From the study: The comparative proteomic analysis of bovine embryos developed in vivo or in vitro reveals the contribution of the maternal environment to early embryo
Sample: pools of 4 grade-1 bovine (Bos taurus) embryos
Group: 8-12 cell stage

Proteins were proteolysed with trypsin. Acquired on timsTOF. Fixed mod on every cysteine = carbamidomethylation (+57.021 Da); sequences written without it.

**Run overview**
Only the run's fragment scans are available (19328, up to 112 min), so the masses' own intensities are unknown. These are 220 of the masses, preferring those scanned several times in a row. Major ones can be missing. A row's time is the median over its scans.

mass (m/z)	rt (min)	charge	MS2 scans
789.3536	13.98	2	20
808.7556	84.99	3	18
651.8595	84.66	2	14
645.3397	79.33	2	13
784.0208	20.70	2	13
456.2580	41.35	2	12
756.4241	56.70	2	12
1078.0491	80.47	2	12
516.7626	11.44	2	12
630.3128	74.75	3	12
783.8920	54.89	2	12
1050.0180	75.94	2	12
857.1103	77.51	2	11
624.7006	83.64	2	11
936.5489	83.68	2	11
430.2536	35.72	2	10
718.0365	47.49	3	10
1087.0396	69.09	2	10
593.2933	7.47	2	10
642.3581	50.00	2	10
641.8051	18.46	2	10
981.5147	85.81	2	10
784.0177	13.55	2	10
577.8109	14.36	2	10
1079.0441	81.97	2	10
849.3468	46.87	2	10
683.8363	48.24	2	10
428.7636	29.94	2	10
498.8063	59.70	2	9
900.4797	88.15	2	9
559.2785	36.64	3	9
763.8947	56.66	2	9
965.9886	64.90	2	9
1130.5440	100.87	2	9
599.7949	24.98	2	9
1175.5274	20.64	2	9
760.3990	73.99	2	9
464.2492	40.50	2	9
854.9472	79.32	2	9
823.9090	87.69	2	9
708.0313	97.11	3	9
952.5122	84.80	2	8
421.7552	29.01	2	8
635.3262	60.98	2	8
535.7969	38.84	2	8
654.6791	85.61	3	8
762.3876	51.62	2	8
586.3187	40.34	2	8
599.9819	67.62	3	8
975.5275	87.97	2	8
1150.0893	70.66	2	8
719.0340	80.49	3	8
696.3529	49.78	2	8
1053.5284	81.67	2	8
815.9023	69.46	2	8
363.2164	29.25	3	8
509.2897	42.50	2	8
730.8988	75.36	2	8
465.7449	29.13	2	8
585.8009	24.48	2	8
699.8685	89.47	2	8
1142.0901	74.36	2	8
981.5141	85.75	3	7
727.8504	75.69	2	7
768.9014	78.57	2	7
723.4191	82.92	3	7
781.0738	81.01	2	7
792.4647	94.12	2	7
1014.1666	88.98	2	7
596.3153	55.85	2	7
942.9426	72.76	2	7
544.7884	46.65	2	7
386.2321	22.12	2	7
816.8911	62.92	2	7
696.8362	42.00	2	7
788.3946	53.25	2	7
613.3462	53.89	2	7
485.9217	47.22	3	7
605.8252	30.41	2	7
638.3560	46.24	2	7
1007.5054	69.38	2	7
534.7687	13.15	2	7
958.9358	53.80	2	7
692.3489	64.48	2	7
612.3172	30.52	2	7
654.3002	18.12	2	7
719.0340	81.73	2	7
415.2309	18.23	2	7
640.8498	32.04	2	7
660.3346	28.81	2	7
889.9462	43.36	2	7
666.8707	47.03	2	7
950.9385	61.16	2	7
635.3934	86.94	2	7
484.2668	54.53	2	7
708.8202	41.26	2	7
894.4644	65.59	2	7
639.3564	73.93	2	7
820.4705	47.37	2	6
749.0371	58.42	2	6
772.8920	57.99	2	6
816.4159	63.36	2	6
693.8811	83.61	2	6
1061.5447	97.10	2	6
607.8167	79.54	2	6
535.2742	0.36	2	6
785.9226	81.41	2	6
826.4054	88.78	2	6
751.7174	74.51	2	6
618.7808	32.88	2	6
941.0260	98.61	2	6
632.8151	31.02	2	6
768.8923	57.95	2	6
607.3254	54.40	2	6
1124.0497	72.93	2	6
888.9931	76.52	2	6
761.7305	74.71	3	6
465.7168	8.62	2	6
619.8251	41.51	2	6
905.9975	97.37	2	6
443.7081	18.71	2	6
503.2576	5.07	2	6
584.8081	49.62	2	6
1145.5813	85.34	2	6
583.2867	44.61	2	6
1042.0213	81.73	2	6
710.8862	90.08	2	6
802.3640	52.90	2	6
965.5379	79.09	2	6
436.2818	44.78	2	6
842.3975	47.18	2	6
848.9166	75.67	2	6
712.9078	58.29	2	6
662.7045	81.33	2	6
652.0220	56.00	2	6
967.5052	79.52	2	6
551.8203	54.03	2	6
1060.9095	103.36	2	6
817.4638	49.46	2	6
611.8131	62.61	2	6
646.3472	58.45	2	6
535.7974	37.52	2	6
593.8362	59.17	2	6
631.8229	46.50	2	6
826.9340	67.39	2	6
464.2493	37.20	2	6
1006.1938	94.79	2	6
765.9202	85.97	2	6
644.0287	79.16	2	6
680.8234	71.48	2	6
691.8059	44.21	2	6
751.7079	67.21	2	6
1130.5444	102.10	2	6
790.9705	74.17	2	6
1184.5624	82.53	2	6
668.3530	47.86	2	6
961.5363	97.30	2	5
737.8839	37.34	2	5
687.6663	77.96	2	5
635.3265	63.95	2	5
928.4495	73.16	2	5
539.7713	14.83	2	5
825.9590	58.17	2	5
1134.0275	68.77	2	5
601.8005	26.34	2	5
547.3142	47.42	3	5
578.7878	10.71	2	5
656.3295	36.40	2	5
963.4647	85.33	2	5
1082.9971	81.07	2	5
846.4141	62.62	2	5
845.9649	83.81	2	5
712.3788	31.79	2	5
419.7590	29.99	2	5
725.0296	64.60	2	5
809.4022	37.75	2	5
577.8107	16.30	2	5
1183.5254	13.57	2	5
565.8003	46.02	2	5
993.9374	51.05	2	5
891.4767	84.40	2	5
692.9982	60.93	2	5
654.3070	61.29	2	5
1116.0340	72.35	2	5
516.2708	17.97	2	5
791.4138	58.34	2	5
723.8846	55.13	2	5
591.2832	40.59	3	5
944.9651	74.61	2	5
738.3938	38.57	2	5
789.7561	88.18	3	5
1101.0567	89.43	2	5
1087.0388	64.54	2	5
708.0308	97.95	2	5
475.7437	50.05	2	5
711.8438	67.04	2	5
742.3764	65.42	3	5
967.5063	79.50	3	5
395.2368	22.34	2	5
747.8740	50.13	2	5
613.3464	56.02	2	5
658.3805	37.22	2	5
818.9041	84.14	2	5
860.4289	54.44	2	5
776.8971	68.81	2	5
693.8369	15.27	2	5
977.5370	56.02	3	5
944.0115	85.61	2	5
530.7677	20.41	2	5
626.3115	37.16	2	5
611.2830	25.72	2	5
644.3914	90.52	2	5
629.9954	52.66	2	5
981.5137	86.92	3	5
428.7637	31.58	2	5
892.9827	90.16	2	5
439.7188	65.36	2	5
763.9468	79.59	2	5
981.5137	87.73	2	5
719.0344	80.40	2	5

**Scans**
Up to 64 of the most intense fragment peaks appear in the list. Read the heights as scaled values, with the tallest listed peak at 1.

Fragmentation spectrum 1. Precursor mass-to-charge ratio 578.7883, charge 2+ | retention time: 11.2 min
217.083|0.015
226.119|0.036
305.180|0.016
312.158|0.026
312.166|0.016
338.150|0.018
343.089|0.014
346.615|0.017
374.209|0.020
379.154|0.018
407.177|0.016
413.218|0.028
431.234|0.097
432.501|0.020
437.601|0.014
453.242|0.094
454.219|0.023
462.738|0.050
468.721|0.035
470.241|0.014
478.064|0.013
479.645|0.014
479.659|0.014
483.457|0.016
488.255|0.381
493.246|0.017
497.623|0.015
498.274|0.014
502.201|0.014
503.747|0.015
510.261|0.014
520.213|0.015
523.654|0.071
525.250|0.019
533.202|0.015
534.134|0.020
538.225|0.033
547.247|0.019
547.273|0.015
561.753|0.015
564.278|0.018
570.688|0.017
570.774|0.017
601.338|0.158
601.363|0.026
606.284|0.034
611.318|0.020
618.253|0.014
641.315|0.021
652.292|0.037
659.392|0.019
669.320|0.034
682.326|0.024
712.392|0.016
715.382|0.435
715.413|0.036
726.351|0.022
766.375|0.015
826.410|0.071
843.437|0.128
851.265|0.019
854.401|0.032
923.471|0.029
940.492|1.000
Matched peaks: 374.21 y4 | 431.23 y5 +G | 488.26 y6 +G | 601.34 y7 +L | 715.38 y8 +N | 843.44 y9 +Q | 940.49 y10 +P | 217.08 b2 +SE | 669.32 b6 | 726.35 b7 +G | 854.40 b9 +GA | 826.41 y9-NH3 | 923.47 y10-NH3 | 538.23 b5-H2O | 652.29 b6-NH3 | 226.12 internal-PQ | 453.24 internal-PQNL
Putative peptide: SEPQNLGGAAGR
Estimated confidence: almost certain, 99%

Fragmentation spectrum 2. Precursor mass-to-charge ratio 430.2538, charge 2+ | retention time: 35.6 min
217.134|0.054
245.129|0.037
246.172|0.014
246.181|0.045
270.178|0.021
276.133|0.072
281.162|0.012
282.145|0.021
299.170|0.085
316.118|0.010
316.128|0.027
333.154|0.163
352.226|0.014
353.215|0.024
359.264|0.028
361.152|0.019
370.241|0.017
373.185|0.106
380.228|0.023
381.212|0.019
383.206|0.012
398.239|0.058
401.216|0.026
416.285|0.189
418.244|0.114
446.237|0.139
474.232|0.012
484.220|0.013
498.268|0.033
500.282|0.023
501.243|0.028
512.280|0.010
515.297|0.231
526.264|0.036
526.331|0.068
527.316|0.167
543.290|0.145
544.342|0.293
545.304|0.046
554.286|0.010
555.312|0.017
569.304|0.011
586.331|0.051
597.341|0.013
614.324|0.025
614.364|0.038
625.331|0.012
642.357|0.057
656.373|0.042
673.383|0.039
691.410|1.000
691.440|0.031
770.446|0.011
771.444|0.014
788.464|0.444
Matched peaks: 246.18 y2 +VK | 359.26 y3 +L | 416.29 y4 +G | 544.34 y5 +Q | 691.41 y6 +F | 788.46 y7 +P | 501.24 b5 | 614.32 b6 +L | 527.32 y5-NH3 | 771.44 y7-NH3 | 484.22 b5-NH3 | 586.33 a6 | 217.13 internal-PF-CO | 245.13 internal-PF | 270.18 internal-GLV | 276.13 internal-FQ | 299.17 internal-QGL | 333.15 internal-FQG | 373.19 internal-PFQ | 398.24 internal-QGLV | 446.24 internal-FQGL | 543.29 internal-PFQGL | 642.36 internal-PFQGLV
Putative peptide: APFQGLVK
Estimated confidence: almost certain, 99%

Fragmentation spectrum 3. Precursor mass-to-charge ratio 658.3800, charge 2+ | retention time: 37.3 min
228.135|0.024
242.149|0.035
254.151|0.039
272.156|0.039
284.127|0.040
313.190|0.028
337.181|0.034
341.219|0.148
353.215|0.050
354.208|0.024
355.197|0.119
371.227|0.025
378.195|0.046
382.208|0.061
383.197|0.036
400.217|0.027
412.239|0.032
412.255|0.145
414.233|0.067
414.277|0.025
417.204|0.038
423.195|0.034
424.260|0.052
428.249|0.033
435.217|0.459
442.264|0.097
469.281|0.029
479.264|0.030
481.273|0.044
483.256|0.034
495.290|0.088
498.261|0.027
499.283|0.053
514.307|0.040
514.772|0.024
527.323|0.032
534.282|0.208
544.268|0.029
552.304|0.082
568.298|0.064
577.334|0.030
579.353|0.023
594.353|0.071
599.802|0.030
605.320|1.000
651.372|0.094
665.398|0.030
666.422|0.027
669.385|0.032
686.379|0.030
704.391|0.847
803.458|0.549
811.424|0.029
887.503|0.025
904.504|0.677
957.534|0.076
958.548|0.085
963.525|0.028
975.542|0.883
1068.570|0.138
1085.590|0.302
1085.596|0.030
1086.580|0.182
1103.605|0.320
Matched peaks: 378.20 y4 | 435.22 y5 +G | 534.28 y6 +V | 605.32 y7 +A | 704.39 y8 +V | 803.46 y9 +V | 904.50 y10 +T | 975.54 y11 +A | 1103.61 y12 +Q | 552.30 y12++ | 341.22 b3 +VLQ | 412.26 b4 +A | 417.20 y5-H2O | 686.38 y8-H2O | 957.53 y11-H2O | 479.26 y11-H2O++ | 1085.60 y12-H2O | 1086.58 y12-NH3 | 495.29 b5-H2O | 594.35 b6-H2O | 228.14 internal-AVG | 242.15 internal-LQ | 371.23 internal-ATVV | 400.22 internal-QATV | 414.23 internal-LQAT
Putative peptide: VLQATVVAVGSGSK
Estimated confidence: almost certain, 99%

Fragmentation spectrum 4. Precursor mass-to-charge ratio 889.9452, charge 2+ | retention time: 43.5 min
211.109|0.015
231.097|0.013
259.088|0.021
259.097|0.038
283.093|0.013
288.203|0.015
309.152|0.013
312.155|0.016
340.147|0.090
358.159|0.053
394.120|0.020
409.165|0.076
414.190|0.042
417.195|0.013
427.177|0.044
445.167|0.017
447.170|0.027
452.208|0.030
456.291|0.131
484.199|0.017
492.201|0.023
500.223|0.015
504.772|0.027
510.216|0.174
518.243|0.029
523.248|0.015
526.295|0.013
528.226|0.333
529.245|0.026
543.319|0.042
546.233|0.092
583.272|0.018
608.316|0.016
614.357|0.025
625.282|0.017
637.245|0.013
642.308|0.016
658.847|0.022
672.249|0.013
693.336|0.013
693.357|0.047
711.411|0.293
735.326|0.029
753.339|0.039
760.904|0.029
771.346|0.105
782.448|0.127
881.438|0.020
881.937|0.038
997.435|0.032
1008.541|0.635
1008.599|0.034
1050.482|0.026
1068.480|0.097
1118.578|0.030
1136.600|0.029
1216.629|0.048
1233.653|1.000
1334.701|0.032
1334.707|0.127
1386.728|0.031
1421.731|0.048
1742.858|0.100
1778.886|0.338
Matched peaks: 288.20 y2 +LR | 456.29 y4 +PA | 543.32 y5 +S | 614.36 y6 +A | 711.41 y7 +P | 782.45 y8 +A | 1008.54 y10 +PE | 504.77 y10++ | 1136.60 y11 +Q | 1233.65 y12 +P | 1334.71 y13 +T | 1421.73 y14 +S | 760.90 y15++ +V | 259.09 b2 +EE | 358.16 b3 +V | 546.23 b5 +ST | 771.35 b7 +PQ | 997.44 b9 +PE | 1068.48 b10 +A | 526.30 y5-NH3 | 1118.58 y11-H2O | 1216.63 y12-NH3 | 658.85 y13-H2O++ | 340.15 b3-H2O | 427.18 b4-H2O | 528.23 b5-H2O | 625.28 b6-H2O | 753.34 b7-H2O | 231.10 a2 | 518.24 a5 | 881.44 prec-NH3++ | 1778.89 prec | 417.20 internal-EVST | 452.21 internal-PQPE | 523.25 internal-PQPEA | 881.94 prec-NH3++ isotope
Putative peptide: EEVSTPQPEAPASPALR
Estimated confidence: almost certain, 99%

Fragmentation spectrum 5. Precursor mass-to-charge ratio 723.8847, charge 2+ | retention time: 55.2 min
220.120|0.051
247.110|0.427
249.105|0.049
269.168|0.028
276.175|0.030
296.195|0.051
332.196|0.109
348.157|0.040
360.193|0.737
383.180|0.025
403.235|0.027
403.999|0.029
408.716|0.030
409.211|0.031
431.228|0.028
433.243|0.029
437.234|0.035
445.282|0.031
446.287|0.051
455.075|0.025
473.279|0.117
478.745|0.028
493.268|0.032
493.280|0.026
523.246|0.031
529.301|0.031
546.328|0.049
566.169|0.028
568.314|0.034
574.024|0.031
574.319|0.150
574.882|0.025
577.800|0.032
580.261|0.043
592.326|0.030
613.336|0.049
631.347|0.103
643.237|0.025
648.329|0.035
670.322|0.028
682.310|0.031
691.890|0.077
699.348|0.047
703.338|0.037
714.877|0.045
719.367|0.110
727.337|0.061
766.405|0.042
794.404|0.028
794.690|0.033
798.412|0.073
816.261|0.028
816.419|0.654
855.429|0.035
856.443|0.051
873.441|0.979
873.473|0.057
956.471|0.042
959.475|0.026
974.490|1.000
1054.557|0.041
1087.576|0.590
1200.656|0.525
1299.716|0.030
Matched peaks: 493.28 y4 | 719.37 y6 +PE | 816.42 y7 +P | 408.72 y7++ | 873.44 y8 +G | 974.49 y9 +T | 1087.58 y10 +I | 1200.66 y11 +I | 1299.72 y12 +V | 247.11 b2 +M[+15.9949]V | 360.19 b3 +I | 473.28 b4 +I | 574.32 b5 +T | 631.35 b6 +G | 798.41 y7-H2O | 855.43 y8-H2O | 956.47 y9-H2O | 478.75 y9-H2O++ | 592.33 y11-NH3++ | 296.20 b3-CH4SO | 613.34 b6-H2O | 332.20 a3 | 445.28 a4 | 546.33 a5 | 691.89 prec-CH4SO++ | 714.88 prec-H2O++ | 523.25 internal-PPEAQ
Putative peptide: M[+15.9949]VIITGPPEAQFK
Estimated confidence: almost certain, 99%

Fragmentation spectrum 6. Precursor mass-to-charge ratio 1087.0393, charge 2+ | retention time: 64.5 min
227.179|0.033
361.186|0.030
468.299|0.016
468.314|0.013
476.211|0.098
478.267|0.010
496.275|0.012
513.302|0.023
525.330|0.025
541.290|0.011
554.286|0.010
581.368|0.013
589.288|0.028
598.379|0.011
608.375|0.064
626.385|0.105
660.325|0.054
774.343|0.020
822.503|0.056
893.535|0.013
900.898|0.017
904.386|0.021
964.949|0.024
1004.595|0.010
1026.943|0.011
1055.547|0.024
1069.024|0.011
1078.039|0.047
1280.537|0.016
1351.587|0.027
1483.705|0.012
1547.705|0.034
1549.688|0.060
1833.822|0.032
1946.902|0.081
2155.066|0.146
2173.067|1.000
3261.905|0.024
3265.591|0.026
Matched peaks: 361.19 y3 +GER | 476.21 y4 +D | 589.29 y5 +I | 660.33 y6 +A | 904.39 y8 +ED | 1280.54 y11 +QM[+15.9949]T | 1351.59 y12 +A | 1547.71 y14 +PV | 774.34 y14++ | 1833.82 y17 +QGT | 1946.90 y18 +L | 227.18 b2 +IL | 468.31 b4 +LQ | 525.33 b5 +G | 626.39 b6 +T | 822.50 b8 +PV | 893.54 b9 +A | 964.95 y18-H2O++ | 608.38 b6-H2O | 1004.60 b10-NH3 | 1078.04 prec-H2O++ | 2173.07 prec
Putative peptide: ILLQGTPVAQM[+15.9949]TEDAIDGER
Estimated confidence: almost certain, 99%

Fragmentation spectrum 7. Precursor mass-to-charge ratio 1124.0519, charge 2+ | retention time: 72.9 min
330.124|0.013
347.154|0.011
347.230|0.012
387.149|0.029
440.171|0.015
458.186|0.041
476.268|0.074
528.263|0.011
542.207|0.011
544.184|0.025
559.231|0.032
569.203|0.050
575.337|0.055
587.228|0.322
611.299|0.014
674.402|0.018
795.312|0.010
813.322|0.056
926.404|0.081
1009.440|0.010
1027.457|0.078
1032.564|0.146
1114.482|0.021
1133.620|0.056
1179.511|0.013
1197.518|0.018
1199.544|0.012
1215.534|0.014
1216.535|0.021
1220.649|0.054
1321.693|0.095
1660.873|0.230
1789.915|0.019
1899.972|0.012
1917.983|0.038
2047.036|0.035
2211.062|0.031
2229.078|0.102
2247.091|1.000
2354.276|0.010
Matched peaks: 347.23 y3 +VTK | 476.27 y4 +E | 575.34 y5 +V | 674.40 y6 +V | 1032.56 y9 +PNF | 1133.62 y10 +T | 1220.65 y11 +S | 1321.69 y12 +T | 1660.87 y15 +PEL | 1789.92 y16 +E | 1917.98 y17 +Q | 2047.04 y18 +E | 330.12 b3 +AEE | 458.19 b4 +Q | 587.23 b5 +E | 813.32 b7 +PE | 926.40 b8 +L | 1027.46 b9 +T | 1114.48 b10 +S | 1215.53 b11 +T | 1899.97 y17-H2O | 440.17 b4-H2O | 795.31 b7-H2O | 1009.44 b9-H2O | 1197.52 b11-H2O | 559.23 a5 | 2247.09 prec | 387.15 internal-EEQ | 528.26 internal-PELTS | 1216.54 b11 isotope
Putative peptide: AEEQEPELTSTPNFVVEVTK
Estimated confidence: almost certain, 99%

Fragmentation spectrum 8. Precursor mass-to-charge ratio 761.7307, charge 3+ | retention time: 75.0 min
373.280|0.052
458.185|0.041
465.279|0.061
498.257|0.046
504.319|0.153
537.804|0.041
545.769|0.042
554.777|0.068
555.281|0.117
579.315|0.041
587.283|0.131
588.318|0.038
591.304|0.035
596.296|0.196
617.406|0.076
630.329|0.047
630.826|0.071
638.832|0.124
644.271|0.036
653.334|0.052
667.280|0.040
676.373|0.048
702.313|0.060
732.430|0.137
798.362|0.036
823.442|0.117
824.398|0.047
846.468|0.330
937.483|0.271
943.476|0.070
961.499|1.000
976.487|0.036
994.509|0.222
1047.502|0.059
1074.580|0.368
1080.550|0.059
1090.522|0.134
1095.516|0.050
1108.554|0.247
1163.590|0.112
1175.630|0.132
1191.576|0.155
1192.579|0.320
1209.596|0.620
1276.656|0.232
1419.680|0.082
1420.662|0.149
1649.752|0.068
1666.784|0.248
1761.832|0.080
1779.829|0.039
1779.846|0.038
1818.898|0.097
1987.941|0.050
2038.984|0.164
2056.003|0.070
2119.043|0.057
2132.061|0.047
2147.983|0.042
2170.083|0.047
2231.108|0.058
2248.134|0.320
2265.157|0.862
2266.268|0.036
Matched peaks: 373.28 y3 +LIK | 504.32 y4 +M | 617.41 y5 +I | 732.43 y6 +D | 846.47 y7 +N | 961.50 y8 +D | 1074.58 y9 +L | 1175.63 y10 +T | 588.32 y10++ | 1818.90 y16 | 2170.08 y19 +ITH | 465.28 b4 | 676.37 b6 +PN | 823.44 b7 +F | 937.48 b8 +N | 994.51 b9 +G | 1108.55 b10 +N | 554.78 b10++ | 1209.60 b11 +T | 1666.78 b15 | 1779.85 b16 +I | 943.48 y8-H2O | 579.32 y10-H2O++ | 2038.98 y18-H2O | 976.49 b9-H2O | 545.77 b10-H2O++ | 1191.58 b11-H2O | 1192.58 b11-NH3 | 596.30 b11-H2O++ | 653.33 b12-NH3++ | 1419.68 b13-H2O | 1420.66 b13-NH3 | 1649.75 b15-NH3 | 1761.83 b16-H2O | 2119.04 b19-H2O | 1080.55 a10 | 458.19 internal-LDND | 644.27 internal-PNFNGN
Putative peptide: IITHPNFNGNTLDNDIMLIK
Estimated confidence: almost certain, 99%

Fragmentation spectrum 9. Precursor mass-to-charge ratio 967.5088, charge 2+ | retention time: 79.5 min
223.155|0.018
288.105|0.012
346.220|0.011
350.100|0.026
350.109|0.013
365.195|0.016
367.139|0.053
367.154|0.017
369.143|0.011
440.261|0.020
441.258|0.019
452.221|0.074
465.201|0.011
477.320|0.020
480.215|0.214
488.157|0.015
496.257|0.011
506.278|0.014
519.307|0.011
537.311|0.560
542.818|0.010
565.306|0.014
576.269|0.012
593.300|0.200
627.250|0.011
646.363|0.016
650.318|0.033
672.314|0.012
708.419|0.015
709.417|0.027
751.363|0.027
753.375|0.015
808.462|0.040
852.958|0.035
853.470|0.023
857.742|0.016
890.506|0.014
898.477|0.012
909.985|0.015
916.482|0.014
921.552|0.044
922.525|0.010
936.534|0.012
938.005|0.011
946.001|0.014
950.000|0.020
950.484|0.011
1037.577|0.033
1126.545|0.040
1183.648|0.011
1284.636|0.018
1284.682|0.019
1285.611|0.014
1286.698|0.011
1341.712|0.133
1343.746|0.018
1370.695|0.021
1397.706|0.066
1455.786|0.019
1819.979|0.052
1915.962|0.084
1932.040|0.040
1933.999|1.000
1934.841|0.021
Matched peaks: 440.26 y4 | 537.31 y5 +P | 808.46 y8 +TGI | 921.55 y9 +L | 1183.65 y11 +FD | 1284.68 y12 +T | 1341.71 y13 +G | 852.96 y16++ +HLL | 909.99 y17++ +N | 367.14 b3 +DNH | 480.22 b4 +L | 593.30 b5 +L | 650.32 b6 +G | 751.36 b7 +T | 1126.55 b10 +FDL | 1284.64 b12 +TG | 1397.71 b13 +I | 350.11 b3-NH3 | 576.27 b5-NH3 | 452.22 a4 | 565.31 a5 | 1934.00 prec
Putative peptide: DNHLLGTFDLTGIPPAPR
Estimated confidence: almost certain, 99%

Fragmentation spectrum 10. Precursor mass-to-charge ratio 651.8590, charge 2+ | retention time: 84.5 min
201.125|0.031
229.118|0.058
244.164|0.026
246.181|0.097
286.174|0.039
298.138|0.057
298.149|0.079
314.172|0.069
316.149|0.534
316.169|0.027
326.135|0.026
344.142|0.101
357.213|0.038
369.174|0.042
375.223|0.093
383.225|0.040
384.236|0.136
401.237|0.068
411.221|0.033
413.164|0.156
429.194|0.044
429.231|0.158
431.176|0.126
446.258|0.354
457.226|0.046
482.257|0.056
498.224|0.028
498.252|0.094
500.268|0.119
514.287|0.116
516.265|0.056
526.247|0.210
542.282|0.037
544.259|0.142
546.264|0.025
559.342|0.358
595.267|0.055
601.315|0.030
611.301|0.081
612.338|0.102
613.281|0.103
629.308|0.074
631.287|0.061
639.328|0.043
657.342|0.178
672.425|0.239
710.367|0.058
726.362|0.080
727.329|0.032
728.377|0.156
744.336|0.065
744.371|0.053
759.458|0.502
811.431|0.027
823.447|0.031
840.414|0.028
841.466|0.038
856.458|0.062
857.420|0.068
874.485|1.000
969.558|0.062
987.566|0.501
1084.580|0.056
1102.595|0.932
Matched peaks: 246.18 y2 +VK | 375.22 y3 +E | 446.26 y4 +A | 559.34 y5 +I | 672.43 y6 +I | 759.46 y7 +S | 874.49 y8 +D | 987.57 y9 +L | 1102.60 y10 +D | 201.13 b2 +SL | 316.15 b3 +D | 429.23 b4 +L | 544.26 b5 +D | 631.29 b6 +S | 744.37 b7 +I | 357.21 y3-H2O | 969.56 y9-H2O | 1084.58 y10-H2O | 298.14 b3-H2O | 411.22 b4-H2O | 526.25 b5-H2O | 613.28 b6-H2O | 726.36 b7-H2O | 401.24 a4 | 516.27 a5 | 229.12 internal-LD | 314.17 internal-IAE | 344.14 internal-DLD | 431.18 internal-DLDS | 457.23 internal-LDLD
Putative peptide: SLDLDSIIAEVK
Estimated confidence: almost certain, 99%

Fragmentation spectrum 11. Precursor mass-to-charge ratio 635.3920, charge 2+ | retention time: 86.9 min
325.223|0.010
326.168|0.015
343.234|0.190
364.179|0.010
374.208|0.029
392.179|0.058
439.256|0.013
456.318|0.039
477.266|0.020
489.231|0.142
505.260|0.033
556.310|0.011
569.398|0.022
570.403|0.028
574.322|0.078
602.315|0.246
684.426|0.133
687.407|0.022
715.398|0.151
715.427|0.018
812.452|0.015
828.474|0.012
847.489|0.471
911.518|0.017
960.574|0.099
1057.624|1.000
Matched peaks: 343.23 y3 +PVK | 456.32 y4 +I | 569.40 y5 +L | 684.43 y6 +D | 847.49 y7 +Y | 960.57 y8 +I | 1057.62 y9 +P | 325.22 y3-H2O | 374.21 internal-PIY | 392.18 internal-IYD | 439.26 internal-DLIP | 489.23 internal-PIYD | 505.26 internal-IYDL | 602.32 internal-PIYDL | 715.40 internal-PIYDLI
Putative peptide: LVPIYDLIPVK
Estimated confidence: almost certain, 99%

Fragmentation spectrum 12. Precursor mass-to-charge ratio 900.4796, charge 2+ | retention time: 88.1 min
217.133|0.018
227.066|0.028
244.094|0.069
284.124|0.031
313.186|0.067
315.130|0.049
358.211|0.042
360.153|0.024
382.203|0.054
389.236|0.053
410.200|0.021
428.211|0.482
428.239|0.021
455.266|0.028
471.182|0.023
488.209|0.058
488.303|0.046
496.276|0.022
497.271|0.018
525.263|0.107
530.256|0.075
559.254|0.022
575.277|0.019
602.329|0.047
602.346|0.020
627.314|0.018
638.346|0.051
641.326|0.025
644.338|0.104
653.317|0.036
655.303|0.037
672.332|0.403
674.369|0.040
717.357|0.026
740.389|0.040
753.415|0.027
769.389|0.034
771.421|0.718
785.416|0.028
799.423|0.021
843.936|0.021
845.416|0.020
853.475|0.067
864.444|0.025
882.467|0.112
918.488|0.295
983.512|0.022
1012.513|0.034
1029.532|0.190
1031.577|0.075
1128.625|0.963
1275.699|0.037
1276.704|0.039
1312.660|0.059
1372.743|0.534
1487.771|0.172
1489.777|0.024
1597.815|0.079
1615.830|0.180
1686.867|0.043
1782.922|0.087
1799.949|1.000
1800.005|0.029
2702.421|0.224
Matched peaks: 389.24 y3 +LEK | 488.30 y4 +V | 674.37 y6 +GE | 771.42 y7 +P | 918.49 y8 +F | 1031.58 y9 +L | 1128.63 y10 +P | 1275.70 y11 +F | 638.35 y11++ | 1372.74 y12 +P | 1487.77 y13 +D | 1615.83 y14 +Q | 1686.87 y15 +A | 843.94 y15++ | 313.19 b3 +LAQ | 428.21 b4 +D | 525.26 b5 +P | 672.33 b6 +F | 769.39 b7 +P | 882.47 b8 +L | 1029.53 b9 +F | 1312.66 b12 +PGE | 753.42 y7-H2O | 1597.82 y14-H2O | 410.20 b4-H2O | 655.30 b6-NH3 | 1012.51 b9-NH3 | 497.27 a5 | 644.34 a6 | 1799.95 prec | 244.09 internal-QD | 284.12 internal-PGE | 315.13 internal-AQD | 358.21 internal-FPL | 360.15 internal-DPF | 455.27 internal-PFPL | 488.21 internal-QDPF | 496.28 internal-PGEVL | 602.33 internal-PFPLF | 641.33 internal-PLFPGE | 1276.70 y11 isotope
Putative peptide: LAQDPFPLFPGEVLEK
Estimated confidence: almost certain, 99%

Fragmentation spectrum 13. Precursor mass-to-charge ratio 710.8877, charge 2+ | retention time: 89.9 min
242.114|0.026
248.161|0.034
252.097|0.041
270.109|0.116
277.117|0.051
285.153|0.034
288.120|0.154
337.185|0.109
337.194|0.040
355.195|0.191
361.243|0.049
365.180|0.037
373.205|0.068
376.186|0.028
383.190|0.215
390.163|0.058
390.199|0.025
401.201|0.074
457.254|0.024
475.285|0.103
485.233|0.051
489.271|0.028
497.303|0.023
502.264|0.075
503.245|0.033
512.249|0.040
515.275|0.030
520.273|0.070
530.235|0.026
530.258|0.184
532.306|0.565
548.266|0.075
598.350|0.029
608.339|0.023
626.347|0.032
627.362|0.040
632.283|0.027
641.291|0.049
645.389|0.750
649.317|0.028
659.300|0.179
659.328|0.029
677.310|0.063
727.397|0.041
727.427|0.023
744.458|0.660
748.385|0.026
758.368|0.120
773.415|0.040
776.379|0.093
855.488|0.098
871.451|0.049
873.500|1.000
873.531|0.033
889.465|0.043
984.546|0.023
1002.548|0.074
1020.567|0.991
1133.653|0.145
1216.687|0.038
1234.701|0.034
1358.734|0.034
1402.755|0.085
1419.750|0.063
Matched peaks: 248.16 y2 +TK | 361.24 y3 +L | 475.29 y4 +N | 532.31 y5 +G | 645.39 y6 +L | 744.46 y7 +V | 873.50 y8 +E | 1020.57 y9 +F | 1133.65 y10 +L | 1234.70 y11 +T | 288.12 b3 +EGT | 401.20 b4 +L | 548.27 b5 +F | 677.31 b6 +E | 776.38 b7 +V | 889.47 b8 +L | 515.28 y5-NH3 | 727.43 y7-NH3 | 855.49 y8-H2O | 1002.55 y9-H2O | 1216.69 y11-H2O | 270.11 b3-H2O | 383.19 b4-H2O | 530.26 b5-H2O | 659.30 b6-H2O | 758.37 b7-H2O | 871.45 b8-H2O | 373.21 a4 | 520.27 a5 | 649.32 a6 | 748.39 a7 | 277.12 internal-FE | 285.15 internal-LGN | 376.19 internal-FEV | 390.20 internal-LFE | 489.27 internal-LFEV
Putative peptide: EGTLFEVLGNLTK
Estimated confidence: almost certain, 99%

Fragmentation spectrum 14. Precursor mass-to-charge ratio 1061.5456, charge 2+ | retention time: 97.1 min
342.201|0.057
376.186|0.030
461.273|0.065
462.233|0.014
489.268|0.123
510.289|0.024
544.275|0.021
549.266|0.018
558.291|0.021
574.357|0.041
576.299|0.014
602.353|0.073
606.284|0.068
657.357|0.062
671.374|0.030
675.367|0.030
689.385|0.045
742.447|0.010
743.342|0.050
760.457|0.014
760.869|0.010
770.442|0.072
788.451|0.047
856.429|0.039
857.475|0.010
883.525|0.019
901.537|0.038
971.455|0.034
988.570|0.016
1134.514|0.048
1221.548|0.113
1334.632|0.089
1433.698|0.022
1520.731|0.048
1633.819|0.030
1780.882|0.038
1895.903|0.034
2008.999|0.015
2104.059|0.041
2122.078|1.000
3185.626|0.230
Matched peaks: 462.23 y3 +WEK | 549.27 y4 +S | 606.28 y5 +G | 743.34 y6 +H | 856.43 y7 +L | 971.46 y8 +D | 1134.51 y9 +Y | 1221.55 y10 +S | 1334.63 y11 +L | 1433.70 y12 +V | 1520.73 y13 +S | 760.87 y13++ | 1633.82 y14 +I | 1780.88 y15 +F | 1895.90 y16 +D | 2009.00 y17 +L | 342.20 b3 +LLD | 489.27 b4 +F | 602.35 b5 +I | 689.39 b6 +S | 788.45 b7 +V | 901.54 b8 +L | 988.57 b9 +S | 671.37 b6-H2O | 770.44 b7-H2O | 883.53 b8-H2O | 461.27 a4 | 574.36 a5 | 760.46 a7 | 2122.08 prec | 376.19 internal-LDF
Putative peptide: LLDFISVLSYDLHGSWEK
Estimated confidence: almost certain, 99%

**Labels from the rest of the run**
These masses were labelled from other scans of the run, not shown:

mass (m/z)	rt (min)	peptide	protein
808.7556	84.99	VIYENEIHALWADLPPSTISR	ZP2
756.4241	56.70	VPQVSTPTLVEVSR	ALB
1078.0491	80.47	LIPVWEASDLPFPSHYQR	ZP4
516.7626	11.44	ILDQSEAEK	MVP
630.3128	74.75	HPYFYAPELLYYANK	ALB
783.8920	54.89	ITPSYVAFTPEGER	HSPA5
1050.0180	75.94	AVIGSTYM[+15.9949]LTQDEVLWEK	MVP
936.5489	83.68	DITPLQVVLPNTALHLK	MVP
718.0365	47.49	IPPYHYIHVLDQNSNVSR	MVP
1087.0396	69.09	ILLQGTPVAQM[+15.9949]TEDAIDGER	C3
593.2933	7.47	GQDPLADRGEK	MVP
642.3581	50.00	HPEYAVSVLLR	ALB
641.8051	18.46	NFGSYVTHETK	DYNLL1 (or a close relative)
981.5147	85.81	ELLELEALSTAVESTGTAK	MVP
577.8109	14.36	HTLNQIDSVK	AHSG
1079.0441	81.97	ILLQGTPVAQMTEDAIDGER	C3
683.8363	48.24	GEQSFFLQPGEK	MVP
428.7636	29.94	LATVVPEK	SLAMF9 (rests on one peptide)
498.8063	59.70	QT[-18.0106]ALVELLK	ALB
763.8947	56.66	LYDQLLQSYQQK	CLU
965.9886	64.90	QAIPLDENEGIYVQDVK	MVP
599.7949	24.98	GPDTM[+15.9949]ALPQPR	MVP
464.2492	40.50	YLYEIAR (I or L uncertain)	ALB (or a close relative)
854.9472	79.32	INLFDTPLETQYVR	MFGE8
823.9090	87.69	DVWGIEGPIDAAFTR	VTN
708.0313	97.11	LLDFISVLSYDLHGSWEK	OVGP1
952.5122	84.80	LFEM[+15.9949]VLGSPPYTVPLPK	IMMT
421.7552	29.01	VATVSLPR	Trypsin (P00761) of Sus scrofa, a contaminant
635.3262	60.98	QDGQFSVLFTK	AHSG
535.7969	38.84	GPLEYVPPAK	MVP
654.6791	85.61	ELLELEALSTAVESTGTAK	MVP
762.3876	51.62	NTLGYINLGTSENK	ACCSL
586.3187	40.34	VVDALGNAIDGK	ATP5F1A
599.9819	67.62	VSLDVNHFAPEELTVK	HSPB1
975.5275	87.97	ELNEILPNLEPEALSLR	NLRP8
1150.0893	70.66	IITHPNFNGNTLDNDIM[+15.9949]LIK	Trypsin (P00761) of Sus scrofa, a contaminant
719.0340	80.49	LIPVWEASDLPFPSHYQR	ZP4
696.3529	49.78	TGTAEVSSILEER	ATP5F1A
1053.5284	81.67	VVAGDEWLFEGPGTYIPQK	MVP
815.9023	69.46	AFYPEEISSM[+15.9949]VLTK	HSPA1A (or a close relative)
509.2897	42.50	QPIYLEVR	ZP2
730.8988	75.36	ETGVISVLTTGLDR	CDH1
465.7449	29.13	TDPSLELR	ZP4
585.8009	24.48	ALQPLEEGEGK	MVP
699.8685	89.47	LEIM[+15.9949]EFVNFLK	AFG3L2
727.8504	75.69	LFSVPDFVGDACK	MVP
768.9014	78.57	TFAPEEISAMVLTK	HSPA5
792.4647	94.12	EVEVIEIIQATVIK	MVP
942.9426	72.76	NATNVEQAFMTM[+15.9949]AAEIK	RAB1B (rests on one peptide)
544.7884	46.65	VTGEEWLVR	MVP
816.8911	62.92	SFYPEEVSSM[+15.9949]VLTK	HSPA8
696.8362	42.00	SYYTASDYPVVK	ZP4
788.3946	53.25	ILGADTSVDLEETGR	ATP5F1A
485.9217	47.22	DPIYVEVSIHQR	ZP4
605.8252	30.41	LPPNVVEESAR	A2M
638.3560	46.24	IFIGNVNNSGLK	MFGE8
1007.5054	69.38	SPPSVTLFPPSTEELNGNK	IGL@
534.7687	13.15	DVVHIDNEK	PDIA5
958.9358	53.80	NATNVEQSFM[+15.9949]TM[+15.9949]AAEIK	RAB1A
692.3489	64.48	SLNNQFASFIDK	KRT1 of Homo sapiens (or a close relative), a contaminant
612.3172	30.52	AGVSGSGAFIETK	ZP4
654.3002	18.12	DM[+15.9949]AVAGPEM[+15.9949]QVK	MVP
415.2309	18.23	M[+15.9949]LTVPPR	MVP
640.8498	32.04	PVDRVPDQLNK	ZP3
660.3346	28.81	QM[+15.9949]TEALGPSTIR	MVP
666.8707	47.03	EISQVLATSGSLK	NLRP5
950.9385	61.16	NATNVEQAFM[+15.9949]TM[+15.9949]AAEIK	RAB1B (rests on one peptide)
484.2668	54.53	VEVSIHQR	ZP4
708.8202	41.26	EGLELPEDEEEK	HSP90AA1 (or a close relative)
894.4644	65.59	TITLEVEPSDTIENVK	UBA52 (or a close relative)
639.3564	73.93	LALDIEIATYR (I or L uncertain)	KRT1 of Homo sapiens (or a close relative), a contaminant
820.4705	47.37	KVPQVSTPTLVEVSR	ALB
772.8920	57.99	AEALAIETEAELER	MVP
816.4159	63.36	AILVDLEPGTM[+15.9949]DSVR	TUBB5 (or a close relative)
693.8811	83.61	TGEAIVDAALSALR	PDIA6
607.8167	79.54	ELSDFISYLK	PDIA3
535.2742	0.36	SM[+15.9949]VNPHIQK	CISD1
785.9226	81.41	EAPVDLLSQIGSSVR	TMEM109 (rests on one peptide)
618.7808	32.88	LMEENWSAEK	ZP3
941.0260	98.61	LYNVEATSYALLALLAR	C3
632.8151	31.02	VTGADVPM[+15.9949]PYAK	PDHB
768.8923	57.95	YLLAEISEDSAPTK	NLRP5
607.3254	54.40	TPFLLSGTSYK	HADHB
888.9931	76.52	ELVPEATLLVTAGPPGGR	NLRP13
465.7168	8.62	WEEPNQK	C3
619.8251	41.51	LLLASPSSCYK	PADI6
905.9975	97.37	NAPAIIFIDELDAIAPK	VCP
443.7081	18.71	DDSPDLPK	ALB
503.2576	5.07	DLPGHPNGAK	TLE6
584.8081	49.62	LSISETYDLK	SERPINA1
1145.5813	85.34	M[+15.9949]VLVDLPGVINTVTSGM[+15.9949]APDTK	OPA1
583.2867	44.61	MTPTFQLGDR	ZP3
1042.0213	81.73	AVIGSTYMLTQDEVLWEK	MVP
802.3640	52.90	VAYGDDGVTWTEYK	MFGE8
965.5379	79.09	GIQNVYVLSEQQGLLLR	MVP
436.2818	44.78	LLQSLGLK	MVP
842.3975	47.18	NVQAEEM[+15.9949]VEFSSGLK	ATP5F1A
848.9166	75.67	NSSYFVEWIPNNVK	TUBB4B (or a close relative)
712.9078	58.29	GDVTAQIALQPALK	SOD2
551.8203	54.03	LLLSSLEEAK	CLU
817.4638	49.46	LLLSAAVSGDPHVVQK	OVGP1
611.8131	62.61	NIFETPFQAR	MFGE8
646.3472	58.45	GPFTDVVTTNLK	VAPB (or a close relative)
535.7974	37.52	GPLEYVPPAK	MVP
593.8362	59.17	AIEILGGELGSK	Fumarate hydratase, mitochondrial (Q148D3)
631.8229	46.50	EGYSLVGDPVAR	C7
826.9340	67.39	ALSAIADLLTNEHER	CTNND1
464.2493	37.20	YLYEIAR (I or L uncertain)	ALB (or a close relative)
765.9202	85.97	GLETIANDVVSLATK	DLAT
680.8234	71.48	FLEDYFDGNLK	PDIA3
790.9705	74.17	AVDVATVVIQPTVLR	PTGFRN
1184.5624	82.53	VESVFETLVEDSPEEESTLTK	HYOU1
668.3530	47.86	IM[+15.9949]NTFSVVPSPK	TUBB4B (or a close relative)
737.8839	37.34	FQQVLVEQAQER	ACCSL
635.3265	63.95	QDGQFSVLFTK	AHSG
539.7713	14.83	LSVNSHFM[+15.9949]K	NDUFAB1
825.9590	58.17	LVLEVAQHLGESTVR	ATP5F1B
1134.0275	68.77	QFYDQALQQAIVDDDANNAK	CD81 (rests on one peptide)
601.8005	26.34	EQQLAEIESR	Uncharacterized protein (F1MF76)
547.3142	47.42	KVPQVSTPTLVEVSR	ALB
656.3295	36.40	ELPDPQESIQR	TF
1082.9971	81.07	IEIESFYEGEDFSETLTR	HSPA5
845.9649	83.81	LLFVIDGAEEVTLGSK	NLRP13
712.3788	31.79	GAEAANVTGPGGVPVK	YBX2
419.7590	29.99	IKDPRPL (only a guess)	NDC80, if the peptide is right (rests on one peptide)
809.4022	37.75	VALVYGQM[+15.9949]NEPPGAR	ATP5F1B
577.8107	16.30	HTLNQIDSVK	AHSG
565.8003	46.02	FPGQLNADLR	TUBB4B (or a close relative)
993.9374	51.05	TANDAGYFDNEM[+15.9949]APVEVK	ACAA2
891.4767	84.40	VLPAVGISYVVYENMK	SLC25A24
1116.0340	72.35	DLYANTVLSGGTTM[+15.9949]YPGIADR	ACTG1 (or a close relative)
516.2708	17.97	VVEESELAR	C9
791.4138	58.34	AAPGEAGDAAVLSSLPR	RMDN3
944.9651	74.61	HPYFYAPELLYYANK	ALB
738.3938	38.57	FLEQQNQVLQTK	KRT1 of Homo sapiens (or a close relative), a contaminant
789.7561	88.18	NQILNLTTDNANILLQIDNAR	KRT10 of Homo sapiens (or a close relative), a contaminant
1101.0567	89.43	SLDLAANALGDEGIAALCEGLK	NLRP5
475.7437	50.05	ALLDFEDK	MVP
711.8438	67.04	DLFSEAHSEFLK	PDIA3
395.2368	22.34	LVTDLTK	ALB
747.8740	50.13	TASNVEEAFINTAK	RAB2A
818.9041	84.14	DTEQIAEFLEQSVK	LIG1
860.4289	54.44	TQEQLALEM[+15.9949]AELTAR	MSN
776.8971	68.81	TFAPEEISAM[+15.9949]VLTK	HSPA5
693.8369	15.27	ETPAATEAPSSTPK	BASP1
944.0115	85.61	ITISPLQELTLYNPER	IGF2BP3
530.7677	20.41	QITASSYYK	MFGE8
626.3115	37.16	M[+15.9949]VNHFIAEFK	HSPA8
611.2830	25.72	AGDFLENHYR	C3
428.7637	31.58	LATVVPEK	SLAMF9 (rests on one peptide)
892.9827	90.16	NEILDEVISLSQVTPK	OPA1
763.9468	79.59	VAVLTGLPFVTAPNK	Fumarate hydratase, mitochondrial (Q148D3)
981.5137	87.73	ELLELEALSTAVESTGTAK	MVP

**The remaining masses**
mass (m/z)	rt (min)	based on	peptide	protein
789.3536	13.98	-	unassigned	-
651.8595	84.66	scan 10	SLDLDSIIAEVK	KRT1 of Homo sapiens (or a close relative), a contaminant
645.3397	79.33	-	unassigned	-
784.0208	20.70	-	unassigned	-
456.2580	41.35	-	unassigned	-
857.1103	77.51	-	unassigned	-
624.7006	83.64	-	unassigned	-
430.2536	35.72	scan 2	APFQGLVK	ZP2
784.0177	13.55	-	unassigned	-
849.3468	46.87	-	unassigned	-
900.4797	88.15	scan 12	LAQDPFPLFPGEVLEK	MVP
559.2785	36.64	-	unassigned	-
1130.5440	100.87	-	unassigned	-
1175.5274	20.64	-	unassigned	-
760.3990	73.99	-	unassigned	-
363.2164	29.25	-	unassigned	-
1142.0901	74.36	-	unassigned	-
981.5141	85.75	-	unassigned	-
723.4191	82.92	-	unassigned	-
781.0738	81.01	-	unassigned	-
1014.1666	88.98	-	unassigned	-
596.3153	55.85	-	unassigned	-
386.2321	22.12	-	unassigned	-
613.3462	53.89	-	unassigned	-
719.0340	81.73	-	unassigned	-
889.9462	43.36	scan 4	EEVSTPQPEAPASPALR	ACCSL
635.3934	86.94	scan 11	LVPIYDLIPVK	C9
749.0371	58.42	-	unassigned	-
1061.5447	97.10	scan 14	LLDFISVLSYDLHGSWEK	OVGP1
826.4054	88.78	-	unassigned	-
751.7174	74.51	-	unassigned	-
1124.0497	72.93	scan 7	AEEQEPELTSTPNFVVEVTK	C1QBP
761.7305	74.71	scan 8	IITHPNFNGNTLDNDIMLIK	Trypsin (P00761) of Sus scrofa, a contaminant
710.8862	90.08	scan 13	EGTLFEVLGNLTK	KHDC3L
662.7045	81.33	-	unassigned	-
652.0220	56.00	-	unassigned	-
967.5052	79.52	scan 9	DNHLLGTFDLTGIPPAPR	HSPA5
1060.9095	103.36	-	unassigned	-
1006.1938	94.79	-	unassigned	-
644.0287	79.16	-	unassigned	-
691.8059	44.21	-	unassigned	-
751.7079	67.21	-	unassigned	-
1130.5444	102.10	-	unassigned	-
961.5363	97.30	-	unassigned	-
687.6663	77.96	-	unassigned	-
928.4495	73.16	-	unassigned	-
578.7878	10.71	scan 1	SEPQNLGGAAGR	RAB5B
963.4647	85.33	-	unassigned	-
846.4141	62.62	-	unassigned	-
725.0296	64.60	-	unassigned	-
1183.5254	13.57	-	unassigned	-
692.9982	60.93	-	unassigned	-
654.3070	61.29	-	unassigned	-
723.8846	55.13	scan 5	M[+15.9949]VIITGPPEAQFK	IGF2BP3
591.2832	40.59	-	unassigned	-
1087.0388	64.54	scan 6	ILLQGTPVAQM[+15.9949]TEDAIDGER	C3
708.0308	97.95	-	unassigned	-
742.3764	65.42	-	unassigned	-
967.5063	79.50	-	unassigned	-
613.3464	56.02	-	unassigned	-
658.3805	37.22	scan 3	VLQATVVAVGSGSK	HSPE1
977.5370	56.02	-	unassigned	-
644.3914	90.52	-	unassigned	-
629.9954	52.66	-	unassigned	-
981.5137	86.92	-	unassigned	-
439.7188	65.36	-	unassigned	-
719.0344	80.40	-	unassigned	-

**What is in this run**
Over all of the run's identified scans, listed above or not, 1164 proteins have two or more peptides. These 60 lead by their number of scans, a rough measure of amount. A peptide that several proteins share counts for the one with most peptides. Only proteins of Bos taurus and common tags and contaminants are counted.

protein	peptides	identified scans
Albumin (ALB, P02769)	46	674
Major vault protein (MVP, Q3SYU9)	65	419
Zona pellucida sperm-binding protein 4 (ZP4, Q9BH11)	18	164
Endoplasmic reticulum chaperone BiP (HSPA5, Q0VCX2)	38	140
Trypsin (P00761, Sus scrofa), a common contaminant	10	139
Cytoplasmic dynein 1 heavy chain 1 (DYNC1H1, E1BDX8)	79	122
Complement C3 (C3, Q2UVX4)	38	116
Dynamin-like GTPase OPA1, mitochondrial (OPA1, A0A3Q1LJL3)	44	115
Protease 1 (P15636, Achromobacter lyticus), a common contaminant	17	102
Zona pellucida sperm-binding protein 2 (ZP2, Q9BH10)	22	100
NACHT, LRR and PYD domains-containing protein 5 (NLRP5, Q647I9)	41	99
Keratin, type II cytoskeletal 1 (KRT1, P04264, Homo sapiens), a common contaminant	32	98
Hypoxia up-regulated protein 1 (HYOU1, A0A3Q1MJM1)	29	84
Zona pellucida sperm-binding protein 3 (ZP3, P48830)	17	84
Protein disulfide-isomerase A3 (PDIA3, P38657)	25	80
Myosin-10 (MYH10, Q27991)	47	76
Lactadherin (MFGE8, Q95114)	20	76
Transitional endoplasmic reticulum ATPase (VCP, Q3ZBT1)	31	75
Heat shock cognate 71 kDa protein (HSPA8, P19120)	23	75
enoyl-CoA hydratase (HADHA, A0A3Q1NDR1)	20	75
ATP synthase F(1) complex catalytic subunit beta, mitochondrial (ATP5F1B, P00829)	20	74
Protein disulfide-isomerase A4 (PDIA4, Q29RV1)	32	72
NLR family pyrin domain containing 8 (NLRP8, E1BL33)	32	71
Mitochondrial adenyl nucleotide antiporter SLC25A24 (SLC25A24, A5PJZ1)	24	71
60 kDa heat shock protein, mitochondrial (HSPD1, P31081)	23	70
Endoplasmin (HSP90B1, Q95M18)	31	69
Extended synaptotagmin-1 (ESYT1, A0JN43)	28	67
Heat shock protein HSP 90-alpha (HSP90AA1, Q76LV2)	23	66
Protein disulfide-isomerase (P4HB, P05307)	23	66
ATP synthase F(1) complex subunit alpha, mitochondrial (ATP5F1A, P19483)	16	64
Actin, cytoplasmic 2 (ACTG1, P63258)	19	63
Stress-70 protein, mitochondrial (HSPA9, Q3ZCH0)	27	62
DNA ligase (LIG1, A0A3S5ZPU0)	29	60
Keratin, type I cytoskeletal 10 (KRT10, P13645, Homo sapiens), a common contaminant	24	59
Alpha-2-macroglobulin (A2M, Q7SIH1)	27	58
Keratin, type II cytoskeletal 2 epidermal (KRT2, P35908, Homo sapiens), a common contaminant	29	57
Keratin, type I cytoskeletal 9 (KRT9, P35527, Homo sapiens), a common contaminant	19	56
NLR family pyrin domain containing 13 (NLRP13, G3MYV6)	24	55
Complement C5 (C5, F1MY85)	28	54
MICOS complex subunit MIC60 (IMMT, F1MXX0)	18	54
Cytoskeleton-associated protein 5 (CKAP5, A0AAA9T894)	33	53
Clathrin heavy chain 1 (CLTC, P49951)	30	53
1-aminocyclopropane-1-carboxylate synthase homolog (inactive) like (ACCSL, A0AAA9T1J8)	15	52
Alpha-2-HS-glycoprotein (AHSG, P12763)	6	52
Ezrin (EZR, P31976)	22	51
Protein-arginine deiminase (PADI6, A0AAA9TGP5)	18	51
C-1-tetrahydrofolate synthase, cytoplasmic (MTHFD1, A4FUD0)	28	50
Alpha-1-antiproteinase (SERPINA1, P34955)	18	49
Serotransferrin (TF, Q29443)	17	49
Clusterin (CLU, P17697)	14	47
Tubulin beta-4B chain (TUBB4B, Q3MHM5)	16	46
Insulin like growth factor 2 mRNA binding protein 3 (IGF2BP3, A0AAA9S0Y0)	18	44
Fumarate hydratase, mitochondrial (FH, Q148D3)	13	44
Oviduct-specific glycoprotein (OVGP1, Q28042)	8	43
2-oxoglutarate dehydrogenase complex component E1 (OGDH, Q148N0)	22	41
Glutathione S-transferase (GSTM3, Q2KIV8)	12	41
NACHT domain-containing protein (LOC100301263, G3N2C1)	22	40
Myosin-9 (MYH9, F1MQ37)	27	39
NACHT, LRR and PYD domains-containing protein 9 (NLRP9, Q288C4)	17	39
Transducin-like enhancer protein 6 (TLE6, A0AAA9ST08)	16	39